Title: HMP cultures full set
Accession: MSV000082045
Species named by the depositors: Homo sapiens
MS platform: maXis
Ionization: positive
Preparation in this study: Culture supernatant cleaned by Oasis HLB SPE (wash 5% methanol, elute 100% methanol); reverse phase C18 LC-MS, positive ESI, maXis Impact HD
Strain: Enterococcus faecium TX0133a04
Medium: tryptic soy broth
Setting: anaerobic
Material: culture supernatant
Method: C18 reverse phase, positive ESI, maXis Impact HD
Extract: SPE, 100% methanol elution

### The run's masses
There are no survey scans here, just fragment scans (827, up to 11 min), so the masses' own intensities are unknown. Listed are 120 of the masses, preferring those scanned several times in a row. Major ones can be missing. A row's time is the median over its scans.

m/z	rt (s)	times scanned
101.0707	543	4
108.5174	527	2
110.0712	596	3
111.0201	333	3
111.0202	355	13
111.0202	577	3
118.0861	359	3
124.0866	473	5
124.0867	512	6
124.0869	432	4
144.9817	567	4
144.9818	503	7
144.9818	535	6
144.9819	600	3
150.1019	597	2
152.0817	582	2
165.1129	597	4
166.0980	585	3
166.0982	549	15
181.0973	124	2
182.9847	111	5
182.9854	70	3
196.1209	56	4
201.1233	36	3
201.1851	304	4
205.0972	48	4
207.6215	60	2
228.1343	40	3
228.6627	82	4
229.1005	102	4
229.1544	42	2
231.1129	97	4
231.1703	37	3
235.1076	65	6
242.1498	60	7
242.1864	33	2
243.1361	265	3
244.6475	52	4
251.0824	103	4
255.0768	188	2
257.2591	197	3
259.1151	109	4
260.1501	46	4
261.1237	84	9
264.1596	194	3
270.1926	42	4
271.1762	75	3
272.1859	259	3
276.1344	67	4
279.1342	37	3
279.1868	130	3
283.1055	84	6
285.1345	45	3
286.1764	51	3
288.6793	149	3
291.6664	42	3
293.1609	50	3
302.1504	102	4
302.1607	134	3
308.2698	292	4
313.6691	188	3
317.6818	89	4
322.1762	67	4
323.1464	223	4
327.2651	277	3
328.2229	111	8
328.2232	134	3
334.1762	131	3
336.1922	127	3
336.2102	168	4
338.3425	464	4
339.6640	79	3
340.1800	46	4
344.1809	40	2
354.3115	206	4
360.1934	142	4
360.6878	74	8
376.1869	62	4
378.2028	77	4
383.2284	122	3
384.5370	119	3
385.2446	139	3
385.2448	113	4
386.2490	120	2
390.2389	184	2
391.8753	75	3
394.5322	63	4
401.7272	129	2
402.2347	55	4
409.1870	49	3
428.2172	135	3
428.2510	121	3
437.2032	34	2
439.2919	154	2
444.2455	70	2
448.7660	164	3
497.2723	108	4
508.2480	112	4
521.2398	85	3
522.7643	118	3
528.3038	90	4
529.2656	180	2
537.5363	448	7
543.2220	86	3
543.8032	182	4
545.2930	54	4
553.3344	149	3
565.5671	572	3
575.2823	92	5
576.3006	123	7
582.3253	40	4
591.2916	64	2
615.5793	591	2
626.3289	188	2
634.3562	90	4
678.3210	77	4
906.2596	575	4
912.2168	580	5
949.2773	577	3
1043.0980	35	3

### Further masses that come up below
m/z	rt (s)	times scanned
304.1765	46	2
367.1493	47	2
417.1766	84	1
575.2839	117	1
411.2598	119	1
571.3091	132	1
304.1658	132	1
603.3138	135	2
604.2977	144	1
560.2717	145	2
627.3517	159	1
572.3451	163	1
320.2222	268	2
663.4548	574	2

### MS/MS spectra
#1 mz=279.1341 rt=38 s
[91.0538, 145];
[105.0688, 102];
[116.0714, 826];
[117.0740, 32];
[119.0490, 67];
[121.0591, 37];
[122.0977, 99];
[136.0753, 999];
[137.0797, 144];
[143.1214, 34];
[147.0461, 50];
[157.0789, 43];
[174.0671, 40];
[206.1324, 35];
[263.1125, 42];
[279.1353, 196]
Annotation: Diagnostic: 136.0753 tyrosine immonium. Formula C14H18N2O4, ion [M+H]+. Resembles tyrosyl-proline (C1CCC(C(=O)O)N1C(=O)C(N)Cc1ccc(O)cc1) but not peak for peak; possibly an isomer. Class: Organic acids and derivatives / Carboxylic acids and derivatives.

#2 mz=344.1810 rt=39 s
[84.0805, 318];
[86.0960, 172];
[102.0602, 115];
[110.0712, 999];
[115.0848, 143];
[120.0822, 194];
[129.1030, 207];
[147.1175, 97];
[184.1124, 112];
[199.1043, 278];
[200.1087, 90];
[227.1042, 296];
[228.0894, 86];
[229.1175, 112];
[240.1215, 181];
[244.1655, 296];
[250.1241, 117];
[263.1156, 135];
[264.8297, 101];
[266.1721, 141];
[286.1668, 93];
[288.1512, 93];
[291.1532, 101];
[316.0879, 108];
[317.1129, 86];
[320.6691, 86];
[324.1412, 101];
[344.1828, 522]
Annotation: [M+H]+ of C15H25N3O6; a weak lead is Pro-Glu-Val, CC(C)C(NC(=O)C(CCC(=O)O)NC(=O)C1CCCN1)C(=O)O or something close to it. Class: Carboxylic acids and derivatives. This scan alone may not settle the call.

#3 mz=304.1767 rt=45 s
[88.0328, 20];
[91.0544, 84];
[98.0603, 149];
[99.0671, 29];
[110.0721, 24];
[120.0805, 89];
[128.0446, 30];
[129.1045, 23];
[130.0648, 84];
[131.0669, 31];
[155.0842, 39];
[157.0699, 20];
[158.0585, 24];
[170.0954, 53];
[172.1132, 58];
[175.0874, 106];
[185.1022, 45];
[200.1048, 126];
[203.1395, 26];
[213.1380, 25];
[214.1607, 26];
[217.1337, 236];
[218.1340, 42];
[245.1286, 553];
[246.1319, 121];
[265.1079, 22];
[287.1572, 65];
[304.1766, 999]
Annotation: Assigned product ions: 245.1286 C14H17N2O2+, 217.1337 C13H17N2O+. [M+H]+ of C15H21N5O2; probably N=C(N)NCCCC1NC(=O)C(Cc2ccccc2)NC1=O or a near isomer. Class: Carboxylic acids and derivatives.

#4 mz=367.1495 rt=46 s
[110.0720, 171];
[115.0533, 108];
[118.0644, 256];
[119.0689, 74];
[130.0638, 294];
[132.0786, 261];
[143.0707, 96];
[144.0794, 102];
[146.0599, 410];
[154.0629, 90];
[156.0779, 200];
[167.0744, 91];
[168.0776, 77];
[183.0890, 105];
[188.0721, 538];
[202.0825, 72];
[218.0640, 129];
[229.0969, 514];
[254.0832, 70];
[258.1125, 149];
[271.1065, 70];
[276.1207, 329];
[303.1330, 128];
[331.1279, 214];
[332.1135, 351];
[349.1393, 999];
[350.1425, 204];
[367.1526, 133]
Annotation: Neutral losses: H2O to 349.1393, H2O + NH3 to 332.1135, 2 H2O to 331.1279, CH2O2 + H2O to 303.1330. Assigned product ions: 349.1393 C17H21N2O6+, 332.1135 C17H18NO6+, 229.0969 C13H13N2O2+, 146.0599 C9H8NO+. [M+H]+ of C17H22N2O7; probably 1-beta-D-Glucopyranosyl-L-tryptophan, NC(Cc1cn(C2OC(CO)C(O)C(O)C2O)c2ccccc12)C(=O)O or a near isomer.

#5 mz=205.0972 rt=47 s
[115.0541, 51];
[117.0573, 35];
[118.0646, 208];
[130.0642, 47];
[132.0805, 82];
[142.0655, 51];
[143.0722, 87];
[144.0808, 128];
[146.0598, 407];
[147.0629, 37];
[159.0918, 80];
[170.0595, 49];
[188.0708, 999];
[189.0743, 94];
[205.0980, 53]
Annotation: Neutral formula C11H12N2O2 ([M+H]+); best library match Tryptophan, SMILES NC(Cc1c[nH]c2ccccc12)C(=O)O. The spectrum does not separate it from O=C(O)CNCc1c[nH]c2ccccc12. (Organoheterocyclic compounds / Indoles and derivatives)

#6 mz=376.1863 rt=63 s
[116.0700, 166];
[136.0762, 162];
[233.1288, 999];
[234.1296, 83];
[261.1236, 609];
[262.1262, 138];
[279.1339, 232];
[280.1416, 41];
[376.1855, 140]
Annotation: [M+H]+ of C19H25N3O5; probably Pro-Tyr-Pro, O=C(NC(Cc1ccc(O)cc1)C(=O)N1CCCC1C(=O)O)C1CCCN1 or a near isomer.

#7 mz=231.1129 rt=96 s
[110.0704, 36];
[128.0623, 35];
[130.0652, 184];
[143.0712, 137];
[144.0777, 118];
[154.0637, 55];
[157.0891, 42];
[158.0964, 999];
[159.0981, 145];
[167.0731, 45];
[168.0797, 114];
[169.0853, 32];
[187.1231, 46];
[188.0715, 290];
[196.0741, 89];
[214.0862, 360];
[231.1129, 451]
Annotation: C13H14N2O2, [M+H]+: Tetrahydroharman-3-carboxylic acid or an isomer (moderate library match). CC1NC(C(=O)O)Cc2c1[nH]c1ccccc21. Belongs to Alkaloids and derivatives / Harmala alkaloids.

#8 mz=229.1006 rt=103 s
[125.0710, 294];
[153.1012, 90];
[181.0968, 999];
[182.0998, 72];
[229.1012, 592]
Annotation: Neutral losses: CH4S to 181.0968. [M+H]+ of C10H16N2O2S; a weak lead is cyclo(methionylpropyl), CSCCC1NC(=O)C2CCCN2C1=O or something close to it.

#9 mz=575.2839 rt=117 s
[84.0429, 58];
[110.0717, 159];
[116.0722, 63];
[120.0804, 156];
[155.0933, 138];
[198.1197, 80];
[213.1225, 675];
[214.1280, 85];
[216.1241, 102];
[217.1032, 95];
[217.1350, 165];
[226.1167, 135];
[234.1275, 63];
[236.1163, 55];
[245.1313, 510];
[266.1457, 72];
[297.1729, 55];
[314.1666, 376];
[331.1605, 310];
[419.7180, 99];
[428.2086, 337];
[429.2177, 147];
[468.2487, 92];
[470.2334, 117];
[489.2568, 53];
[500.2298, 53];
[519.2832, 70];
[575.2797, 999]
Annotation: [M+H]+ of C27H38N6O8; a weak lead is NC(=O)CCC(NC(=O)C1CCCN1C(=O)C1CCCN1C(=O)C(N)Cc1ccccc1)C(=O)NC(CO)C(=O)O or something close to it. Class: Polypeptides.
Possible structures for C27H38N6O8 [M+H]+ (probability): 41% NC(=O)CCC(NC(=O)C1CCCN1C(=O)C1CCCN1C(=O)C(N)Cc1ccccc1)C(=O)NC(CO)C(=O)O; 59% other

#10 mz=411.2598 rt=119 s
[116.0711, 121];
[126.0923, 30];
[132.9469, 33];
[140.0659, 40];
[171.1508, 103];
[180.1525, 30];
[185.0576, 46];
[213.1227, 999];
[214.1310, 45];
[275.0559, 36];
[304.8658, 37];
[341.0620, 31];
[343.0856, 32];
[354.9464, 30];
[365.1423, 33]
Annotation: [M+H]+ of C20H34N4O5; a weak lead is CC(C)C(N)C(=O)NC(C(=O)N1CCCC1C(=O)N1CCCC1C(=O)O)C(C)C or something close to it. Class: Polypeptides. This scan alone may not settle the call.

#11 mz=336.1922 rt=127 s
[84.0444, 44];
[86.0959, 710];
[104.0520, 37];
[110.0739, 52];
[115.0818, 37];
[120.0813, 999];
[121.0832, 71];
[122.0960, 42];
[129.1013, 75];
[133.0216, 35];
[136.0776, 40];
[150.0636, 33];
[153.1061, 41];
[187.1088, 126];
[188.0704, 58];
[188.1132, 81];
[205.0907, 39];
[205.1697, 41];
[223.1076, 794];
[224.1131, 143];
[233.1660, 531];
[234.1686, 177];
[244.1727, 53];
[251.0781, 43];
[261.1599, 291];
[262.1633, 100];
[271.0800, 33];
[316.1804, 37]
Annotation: Neutral losses: C2H5NO2 to 261.1599. [M+H]+ of C17H25N3O4; a weak lead is Leu-Phe-Gly, CC(C)CC(N)C(=O)NC(Cc1ccccc1)C(=O)NCC(=O)O or something close to it. Class: Polypeptides.
Possible structures for C17H25N3O4 [M+H]+ (probability): 38% Leu-Phe-Gly, CC(C)CC(N)C(=O)NC(Cc1ccccc1)C(=O)NCC(=O)O; 7% Ile-Phe-Gly, CCC(C)C(N)C(=O)NC(Cc1ccccc1)C(=O)NCC(=O)O; 55% other

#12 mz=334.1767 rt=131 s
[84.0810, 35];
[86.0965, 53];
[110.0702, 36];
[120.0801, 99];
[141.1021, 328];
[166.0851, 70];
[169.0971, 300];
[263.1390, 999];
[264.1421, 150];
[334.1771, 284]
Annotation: [M+H]+ of C17H23N3O4; probably Ala-Pro-Phe, CC(N)C(=O)N1CCCC1C(=O)NC(Cc1ccccc1)C(=O)O or a near isomer. Class: Polypeptides.

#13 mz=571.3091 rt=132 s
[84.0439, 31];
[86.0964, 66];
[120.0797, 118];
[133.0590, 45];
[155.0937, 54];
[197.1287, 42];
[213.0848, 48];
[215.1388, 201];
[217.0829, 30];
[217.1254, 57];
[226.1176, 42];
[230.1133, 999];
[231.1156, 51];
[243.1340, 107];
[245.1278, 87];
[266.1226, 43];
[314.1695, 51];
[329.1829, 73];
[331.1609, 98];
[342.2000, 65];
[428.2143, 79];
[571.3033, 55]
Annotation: [M+H]+ of C25H42N6O9; a weak lead is CCC(C)C(NC(=O)C(N)CCC(=O)O)C(=O)NC(C(=O)N1CCCC1C(=O)NC(CC(N)=O)C(=O)O)C(C)C or something close to it.
Possible structures for C25H42N6O9 [M+H]+ (probability): 13% CCC(C)C(NC(=O)C(N)CCC(=O)O)C(=O)NC(C(=O)N1CCCC1C(=O)NC(CC(N)=O)C(=O)O)C(C)C; 87% other

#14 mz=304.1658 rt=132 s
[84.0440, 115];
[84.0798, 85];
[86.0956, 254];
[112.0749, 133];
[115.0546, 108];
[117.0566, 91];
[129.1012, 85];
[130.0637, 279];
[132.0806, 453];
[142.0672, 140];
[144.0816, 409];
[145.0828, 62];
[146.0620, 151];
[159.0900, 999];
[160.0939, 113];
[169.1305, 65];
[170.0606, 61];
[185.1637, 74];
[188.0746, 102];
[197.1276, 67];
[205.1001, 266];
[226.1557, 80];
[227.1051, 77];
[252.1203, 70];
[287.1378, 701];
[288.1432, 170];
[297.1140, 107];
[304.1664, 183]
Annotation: Neutral losses: NH3 to 287.1378. Fragments: 287.1378 C16H19N2O3+, 159.0900 C10H11N2+, 132.0806 C9H10N+, 130.0637 C9H8N+. [M+H]+ of C16H21N3O3; a weak lead is tryptophylvaline, CC(C)C(NC(=O)C(N)Cc1c[nH]c2ccccc12)C(=O)O or something close to it. Class: Carboxylic acids and derivatives.

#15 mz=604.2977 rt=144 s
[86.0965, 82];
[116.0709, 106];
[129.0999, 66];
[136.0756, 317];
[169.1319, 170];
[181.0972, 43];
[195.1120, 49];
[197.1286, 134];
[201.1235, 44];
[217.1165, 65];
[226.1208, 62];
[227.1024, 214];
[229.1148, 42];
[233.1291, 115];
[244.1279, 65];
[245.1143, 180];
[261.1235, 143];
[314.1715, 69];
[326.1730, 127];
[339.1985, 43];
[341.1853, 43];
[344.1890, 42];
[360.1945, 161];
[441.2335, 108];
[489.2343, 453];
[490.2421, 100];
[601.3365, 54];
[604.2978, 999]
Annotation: [M+H]+ of C29H41N5O9; a weak lead is beta-casochemotide-1, CC(C)C(NC(=O)C1CCCN1C(=O)C(N)Cc1ccc(O)cc1)C(=O)NC(CCC(=O)O)C(=O)N1CCCC1C(=O)O or something close to it. Class: Polypeptides.

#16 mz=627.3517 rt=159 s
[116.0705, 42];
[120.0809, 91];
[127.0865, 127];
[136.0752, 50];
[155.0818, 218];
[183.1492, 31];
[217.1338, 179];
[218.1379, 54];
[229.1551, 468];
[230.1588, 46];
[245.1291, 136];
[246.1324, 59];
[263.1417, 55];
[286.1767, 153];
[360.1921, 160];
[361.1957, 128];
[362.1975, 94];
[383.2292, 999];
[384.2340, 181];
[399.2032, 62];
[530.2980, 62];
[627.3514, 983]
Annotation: [M+H]+ of C32H46N6O7; a weak lead is Isoleucine, L-prolyl-phenylalanyl-prolylglycyl-prolyl-, CCC(C)C(NC(=O)C1CCCN1C(=O)CNC(=O)C1CCCN1C(=O)C(Cc1ccccc1)NC(=O)C1CCCN1)C(=O)O or something close to it. Class: Polypeptides.

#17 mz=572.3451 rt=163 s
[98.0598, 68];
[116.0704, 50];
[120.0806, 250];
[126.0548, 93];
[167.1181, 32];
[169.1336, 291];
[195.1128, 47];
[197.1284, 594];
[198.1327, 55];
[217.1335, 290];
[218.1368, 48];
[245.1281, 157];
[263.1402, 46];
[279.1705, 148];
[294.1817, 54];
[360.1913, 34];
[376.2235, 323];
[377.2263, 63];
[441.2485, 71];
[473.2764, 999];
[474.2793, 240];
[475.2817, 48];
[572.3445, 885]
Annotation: [M+H]+ of C30H45N5O6; a weak lead is CC(C)CC(NC(=O)C(Cc1ccccc1)NC(=O)C1CCCN1C(=O)C1CCCN1C(=O)C(N)C(C)C)C(=O)O or something close to it. Class: Polypeptides.

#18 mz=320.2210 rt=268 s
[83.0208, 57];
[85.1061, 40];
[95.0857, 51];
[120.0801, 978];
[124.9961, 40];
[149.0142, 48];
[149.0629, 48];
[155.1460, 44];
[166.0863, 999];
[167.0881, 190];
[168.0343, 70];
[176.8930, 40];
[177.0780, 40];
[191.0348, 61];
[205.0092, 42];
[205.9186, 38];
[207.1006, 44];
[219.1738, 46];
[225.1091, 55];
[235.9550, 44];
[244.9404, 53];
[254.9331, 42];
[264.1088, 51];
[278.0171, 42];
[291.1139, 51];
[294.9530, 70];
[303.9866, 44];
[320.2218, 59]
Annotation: [M+H]+ of C19H29NO3; probably Phe-C10:0, CCCCCCCCCC(=O)NC(Cc1ccccc1)C(=O)O or a near isomer. This scan alone may not settle the call.
Possible structures for C19H29NO3 [M+H]+ (probability): 35% Phe-C10:0, CCCCCCCCCC(=O)NC(Cc1ccccc1)C(=O)O; 3% 2-(3,7-dimethyloctanoylamino)-3-phenylpropanoic acid, CC(C)CCCC(C)CC(=O)NC(Cc1ccccc1)C(=O)O; 62% other

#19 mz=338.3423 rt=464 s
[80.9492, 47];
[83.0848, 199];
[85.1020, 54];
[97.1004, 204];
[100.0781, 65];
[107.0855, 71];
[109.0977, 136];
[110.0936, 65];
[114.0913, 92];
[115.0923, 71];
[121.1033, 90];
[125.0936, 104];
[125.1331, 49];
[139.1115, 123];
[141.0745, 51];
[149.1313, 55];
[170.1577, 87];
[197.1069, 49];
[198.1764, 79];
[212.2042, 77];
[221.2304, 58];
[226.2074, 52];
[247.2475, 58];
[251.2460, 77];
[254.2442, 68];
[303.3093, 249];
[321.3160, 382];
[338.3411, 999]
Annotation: Neutral losses: NH3 to 321.3160. Probably FA 22:1 amide, C22H43NO, as [M+H]+.

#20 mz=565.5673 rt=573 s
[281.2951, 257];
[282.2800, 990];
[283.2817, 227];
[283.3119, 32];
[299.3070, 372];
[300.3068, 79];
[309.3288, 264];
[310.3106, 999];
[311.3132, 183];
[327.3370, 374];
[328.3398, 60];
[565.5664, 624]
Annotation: Assigned product ions: 327.3370 C20H43N2O+, 310.3106 C20H40NO+, 299.3070 C18H39N2O+, 282.2800 C18H36NO+, 281.2951 C18H37N2+. [M+H]+ of C36H72N2O2; probably N-[2-(hexadecanoylamino)ethyl]octadecanamide, CCCCCCCCCCCCCCCCCC(=O)NCCNC(=O)CCCCCCCCCCCCCCC or a near isomer. Class: Fatty Acyls.

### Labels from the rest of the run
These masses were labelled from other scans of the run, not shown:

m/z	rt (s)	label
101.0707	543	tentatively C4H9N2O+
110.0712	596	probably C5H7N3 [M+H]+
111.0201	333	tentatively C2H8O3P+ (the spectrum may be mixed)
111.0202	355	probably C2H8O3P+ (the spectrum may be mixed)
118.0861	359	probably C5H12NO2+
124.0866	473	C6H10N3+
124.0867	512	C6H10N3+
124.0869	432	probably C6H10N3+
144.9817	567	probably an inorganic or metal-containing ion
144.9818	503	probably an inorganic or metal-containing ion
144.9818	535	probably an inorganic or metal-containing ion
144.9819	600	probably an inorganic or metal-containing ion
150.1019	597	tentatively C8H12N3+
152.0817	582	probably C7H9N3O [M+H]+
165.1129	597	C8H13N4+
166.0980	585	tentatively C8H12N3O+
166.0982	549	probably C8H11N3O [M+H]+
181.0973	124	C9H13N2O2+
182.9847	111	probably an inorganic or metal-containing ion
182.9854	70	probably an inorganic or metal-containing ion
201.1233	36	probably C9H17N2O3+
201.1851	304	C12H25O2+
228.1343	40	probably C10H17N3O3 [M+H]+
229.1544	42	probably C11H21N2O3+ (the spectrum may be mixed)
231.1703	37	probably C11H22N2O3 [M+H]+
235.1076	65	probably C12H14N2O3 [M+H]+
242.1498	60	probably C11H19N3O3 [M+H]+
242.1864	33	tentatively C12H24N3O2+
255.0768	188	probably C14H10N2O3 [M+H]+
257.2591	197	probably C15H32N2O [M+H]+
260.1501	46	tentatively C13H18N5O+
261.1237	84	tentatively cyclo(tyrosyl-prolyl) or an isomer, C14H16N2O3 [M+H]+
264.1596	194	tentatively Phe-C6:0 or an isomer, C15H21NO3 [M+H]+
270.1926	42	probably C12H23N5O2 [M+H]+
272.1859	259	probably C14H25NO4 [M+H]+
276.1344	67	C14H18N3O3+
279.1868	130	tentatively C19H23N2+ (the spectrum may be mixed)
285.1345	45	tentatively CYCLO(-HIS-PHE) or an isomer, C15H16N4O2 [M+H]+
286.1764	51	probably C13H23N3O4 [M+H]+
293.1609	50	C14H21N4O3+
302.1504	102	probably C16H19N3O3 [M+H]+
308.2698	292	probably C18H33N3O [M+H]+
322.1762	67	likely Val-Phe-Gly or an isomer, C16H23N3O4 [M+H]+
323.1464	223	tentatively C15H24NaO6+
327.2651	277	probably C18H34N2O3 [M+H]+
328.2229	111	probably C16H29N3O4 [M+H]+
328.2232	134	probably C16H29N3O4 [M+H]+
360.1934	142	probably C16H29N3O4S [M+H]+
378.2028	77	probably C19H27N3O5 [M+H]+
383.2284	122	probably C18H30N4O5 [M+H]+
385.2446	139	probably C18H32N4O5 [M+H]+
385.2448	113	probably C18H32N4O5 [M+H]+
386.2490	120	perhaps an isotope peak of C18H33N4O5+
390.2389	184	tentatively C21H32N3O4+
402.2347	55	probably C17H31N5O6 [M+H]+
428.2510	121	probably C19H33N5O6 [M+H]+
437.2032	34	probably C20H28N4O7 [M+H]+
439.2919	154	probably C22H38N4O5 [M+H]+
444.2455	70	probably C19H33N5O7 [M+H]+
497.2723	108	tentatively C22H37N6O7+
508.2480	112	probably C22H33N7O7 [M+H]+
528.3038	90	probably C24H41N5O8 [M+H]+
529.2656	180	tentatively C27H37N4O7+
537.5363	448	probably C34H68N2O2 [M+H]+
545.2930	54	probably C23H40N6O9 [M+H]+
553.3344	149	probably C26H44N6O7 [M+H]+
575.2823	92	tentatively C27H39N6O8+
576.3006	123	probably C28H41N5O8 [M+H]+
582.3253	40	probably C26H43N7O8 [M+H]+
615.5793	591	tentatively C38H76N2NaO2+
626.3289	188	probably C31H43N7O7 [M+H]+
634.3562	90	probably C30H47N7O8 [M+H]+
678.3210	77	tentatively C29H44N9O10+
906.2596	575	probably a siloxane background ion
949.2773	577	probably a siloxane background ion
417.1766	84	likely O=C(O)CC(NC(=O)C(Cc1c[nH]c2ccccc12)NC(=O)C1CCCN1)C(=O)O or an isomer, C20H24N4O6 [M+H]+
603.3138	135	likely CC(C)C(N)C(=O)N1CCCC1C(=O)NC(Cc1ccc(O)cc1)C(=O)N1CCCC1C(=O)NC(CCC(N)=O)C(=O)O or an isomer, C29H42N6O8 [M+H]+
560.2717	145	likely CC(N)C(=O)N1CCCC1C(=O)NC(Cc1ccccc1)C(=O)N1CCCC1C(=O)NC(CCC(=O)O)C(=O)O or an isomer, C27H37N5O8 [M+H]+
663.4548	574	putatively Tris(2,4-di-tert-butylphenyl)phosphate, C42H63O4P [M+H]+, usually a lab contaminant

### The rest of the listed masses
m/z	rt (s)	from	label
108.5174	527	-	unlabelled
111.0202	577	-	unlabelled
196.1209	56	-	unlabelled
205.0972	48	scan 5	putatively Tryptophan or an isomer, C11H12N2O2 [M+H]+
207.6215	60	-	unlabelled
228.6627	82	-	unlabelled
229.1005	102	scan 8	tentatively cyclo(methionylpropyl) or an isomer, C10H16N2O2S [M+H]+
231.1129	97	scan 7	tentatively Tetrahydroharman-3-carboxylic acid or an isomer, C13H14N2O2 [M+H]+
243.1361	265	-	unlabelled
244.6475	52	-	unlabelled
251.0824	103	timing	probably [M+Na]+ of the molecule that gives 229.1005 (tentatively cyclo(methionylpropyl) or an isomer)
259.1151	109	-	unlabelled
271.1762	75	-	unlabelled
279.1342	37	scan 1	tentatively tyrosyl-proline or an isomer, C14H18N2O4 [M+H]+
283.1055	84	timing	probably [M+Na]+ of the molecule that gives 261.1237 (tentatively cyclo(tyrosyl-prolyl) or an isomer)
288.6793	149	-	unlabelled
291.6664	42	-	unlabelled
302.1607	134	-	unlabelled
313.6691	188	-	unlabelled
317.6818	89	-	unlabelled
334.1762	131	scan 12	likely Ala-Pro-Phe or an isomer, C17H23N3O4 [M+H]+
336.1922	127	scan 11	tentatively Leu-Phe-Gly or an isomer, C17H25N3O4 [M+H]+
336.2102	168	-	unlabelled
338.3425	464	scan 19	likely FA 22:1 amide, C22H43NO [M+H]+, usually a lab contaminant
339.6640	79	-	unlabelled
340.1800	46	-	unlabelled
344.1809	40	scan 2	tentatively Pro-Glu-Val or an isomer, C15H25N3O6 [M+H]+
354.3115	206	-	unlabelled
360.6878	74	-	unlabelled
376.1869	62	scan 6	likely Pro-Tyr-Pro or an isomer, C19H25N3O5 [M+H]+
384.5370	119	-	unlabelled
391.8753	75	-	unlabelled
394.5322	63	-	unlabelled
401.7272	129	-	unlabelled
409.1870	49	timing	probably [2M+H]+ of the molecule that gives 205.0972 (putatively Tryptophan or an isomer)
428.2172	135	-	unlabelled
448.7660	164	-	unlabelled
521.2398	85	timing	probably [2M+H]+ of the molecule that gives 261.1237 (tentatively cyclo(tyrosyl-prolyl) or an isomer)
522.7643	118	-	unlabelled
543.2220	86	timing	probably [2M+Na]+ of the molecule that gives 261.1237 (tentatively cyclo(tyrosyl-prolyl) or an isomer)
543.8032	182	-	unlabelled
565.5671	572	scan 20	likely N-[2-(hexadecanoylamino)ethyl]octadecanamide or an isomer, C36H72N2O2 [M+H]+, usually a lab contaminant
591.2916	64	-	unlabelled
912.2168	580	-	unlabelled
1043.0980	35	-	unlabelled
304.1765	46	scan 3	likely N=C(N)NCCCC1NC(=O)C(Cc2ccccc2)NC1=O or an isomer, C15H21N5O2 [M+H]+
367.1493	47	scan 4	likely 1-beta-D-Glucopyranosyl-L-tryptophan or an isomer, C17H22N2O7 [M+H]+
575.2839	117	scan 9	tentatively NC(=O)CCC(NC(=O)C1CCCN1C(=O)C1CCCN1C(=O)C(N)Cc1ccccc1)C(=O)NC(CO)C(=O)O or an isomer, C27H38N6O8 [M+H]+
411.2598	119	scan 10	tentatively CC(C)C(N)C(=O)NC(C(=O)N1CCCC1C(=O)N1CCCC1C(=O)O)C(C)C or an isomer, C20H34N4O5 [M+H]+
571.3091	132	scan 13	tentatively CCC(C)C(NC(=O)C(N)CCC(=O)O)C(=O)NC(C(=O)N1CCCC1C(=O)NC(CC(N)=O)C(=O)O)C(C)C or an isomer, C25H42N6O9 [M+H]+
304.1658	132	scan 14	tentatively tryptophylvaline or an isomer, C16H21N3O3 [M+H]+
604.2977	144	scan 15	tentatively beta-casochemotide-1 or an isomer, C29H41N5O9 [M+H]+
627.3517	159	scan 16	tentatively Isoleucine, L-prolyl-phenylalanyl-prolylglycyl-prolyl- or an isomer, C32H46N6O7 [M+H]+
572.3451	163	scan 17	tentatively CC(C)CC(NC(=O)C(Cc1ccccc1)NC(=O)C1CCCN1C(=O)C1CCCN1C(=O)C(N)C(C)C)C(=O)O or an isomer, C30H45N5O6 [M+H]+
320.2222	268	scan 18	likely Phe-C10:0 or an isomer, C19H29NO3 [M+H]+

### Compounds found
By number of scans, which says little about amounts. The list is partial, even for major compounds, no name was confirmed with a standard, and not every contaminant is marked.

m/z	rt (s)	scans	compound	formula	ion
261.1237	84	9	tentatively cyclo(tyrosyl-prolyl) or an isomer	C14H16N2O3	[M+H]+
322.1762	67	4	likely Val-Phe-Gly or an isomer	C16H23N3O4	[M+H]+
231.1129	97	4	tentatively Tetrahydroharman-3-carboxylic acid or an isomer	C13H14N2O2	[M+H]+
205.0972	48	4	putatively Tryptophan or an isomer	C11H12N2O2	[M+H]+
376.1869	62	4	likely Pro-Tyr-Pro or an isomer	C19H25N3O5	[M+H]+
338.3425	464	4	likely FA 22:1 amide, usually a lab contaminant	C22H43NO	[M+H]+
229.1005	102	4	tentatively cyclo(methionylpropyl) or an isomer	C10H16N2O2S	[M+H]+
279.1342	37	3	tentatively tyrosyl-proline or an isomer	C14H18N2O4	[M+H]+
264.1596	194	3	tentatively Phe-C6:0 or an isomer	C15H21NO3	[M+H]+
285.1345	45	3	tentatively CYCLO(-HIS-PHE) or an isomer	C15H16N4O2	[M+H]+
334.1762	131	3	likely Ala-Pro-Phe or an isomer	C17H23N3O4	[M+H]+
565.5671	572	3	likely N-[2-(hexadecanoylamino)ethyl]octadecanamide or an isomer, usually a lab contaminant	C36H72N2O2	[M+H]+
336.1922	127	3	tentatively Leu-Phe-Gly or an isomer	C17H25N3O4	[M+H]+
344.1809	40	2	tentatively Pro-Glu-Val or an isomer	C15H25N3O6	[M+H]+
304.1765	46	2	likely N=C(N)NCCCC1NC(=O)C(Cc2ccccc2)NC1=O or an isomer	C15H21N5O2	[M+H]+
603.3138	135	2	likely CC(C)C(N)C(=O)N1CCCC1C(=O)NC(Cc1ccc(O)cc1)C(=O)N1CCCC1C(=O)NC(CCC(N)=O)C(=O)O or an isomer	C29H42N6O8	[M+H]+
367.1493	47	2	likely 1-beta-D-Glucopyranosyl-L-tryptophan or an isomer	C17H22N2O7	[M+H]+
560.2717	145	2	likely CC(N)C(=O)N1CCCC1C(=O)NC(Cc1ccccc1)C(=O)N1CCCC1C(=O)NC(CCC(=O)O)C(=O)O or an isomer	C27H37N5O8	[M+H]+
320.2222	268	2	likely Phe-C10:0 or an isomer	C19H29NO3	[M+H]+
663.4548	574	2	putatively Tris(2,4-di-tert-butylphenyl)phosphate, usually a lab contaminant	C42H63O4P	[M+H]+
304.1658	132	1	tentatively tryptophylvaline or an isomer	C16H21N3O3	[M+H]+
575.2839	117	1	tentatively NC(=O)CCC(NC(=O)C1CCCN1C(=O)C1CCCN1C(=O)C(N)Cc1ccccc1)C(=O)NC(CO)C(=O)O or an isomer	C27H38N6O8	[M+H]+
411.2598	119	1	tentatively CC(C)C(N)C(=O)NC(C(=O)N1CCCC1C(=O)N1CCCC1C(=O)O)C(C)C or an isomer	C20H34N4O5	[M+H]+
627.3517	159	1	tentatively Isoleucine, L-prolyl-phenylalanyl-prolylglycyl-prolyl- or an isomer	C32H46N6O7	[M+H]+
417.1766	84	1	likely O=C(O)CC(NC(=O)C(Cc1c[nH]c2ccccc12)NC(=O)C1CCCN1)C(=O)O or an isomer	C20H24N4O6	[M+H]+
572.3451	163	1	tentatively CC(C)CC(NC(=O)C(Cc1ccccc1)NC(=O)C1CCCN1C(=O)C1CCCN1C(=O)C(N)C(C)C)C(=O)O or an isomer	C30H45N5O6	[M+H]+
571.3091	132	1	tentatively CCC(C)C(NC(=O)C(N)CCC(=O)O)C(=O)NC(C(=O)N1CCCC1C(=O)NC(CC(N)=O)C(=O)O)C(C)C or an isomer	C25H42N6O9	[M+H]+
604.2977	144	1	tentatively beta-casochemotide-1 or an isomer	C29H41N5O9	[M+H]+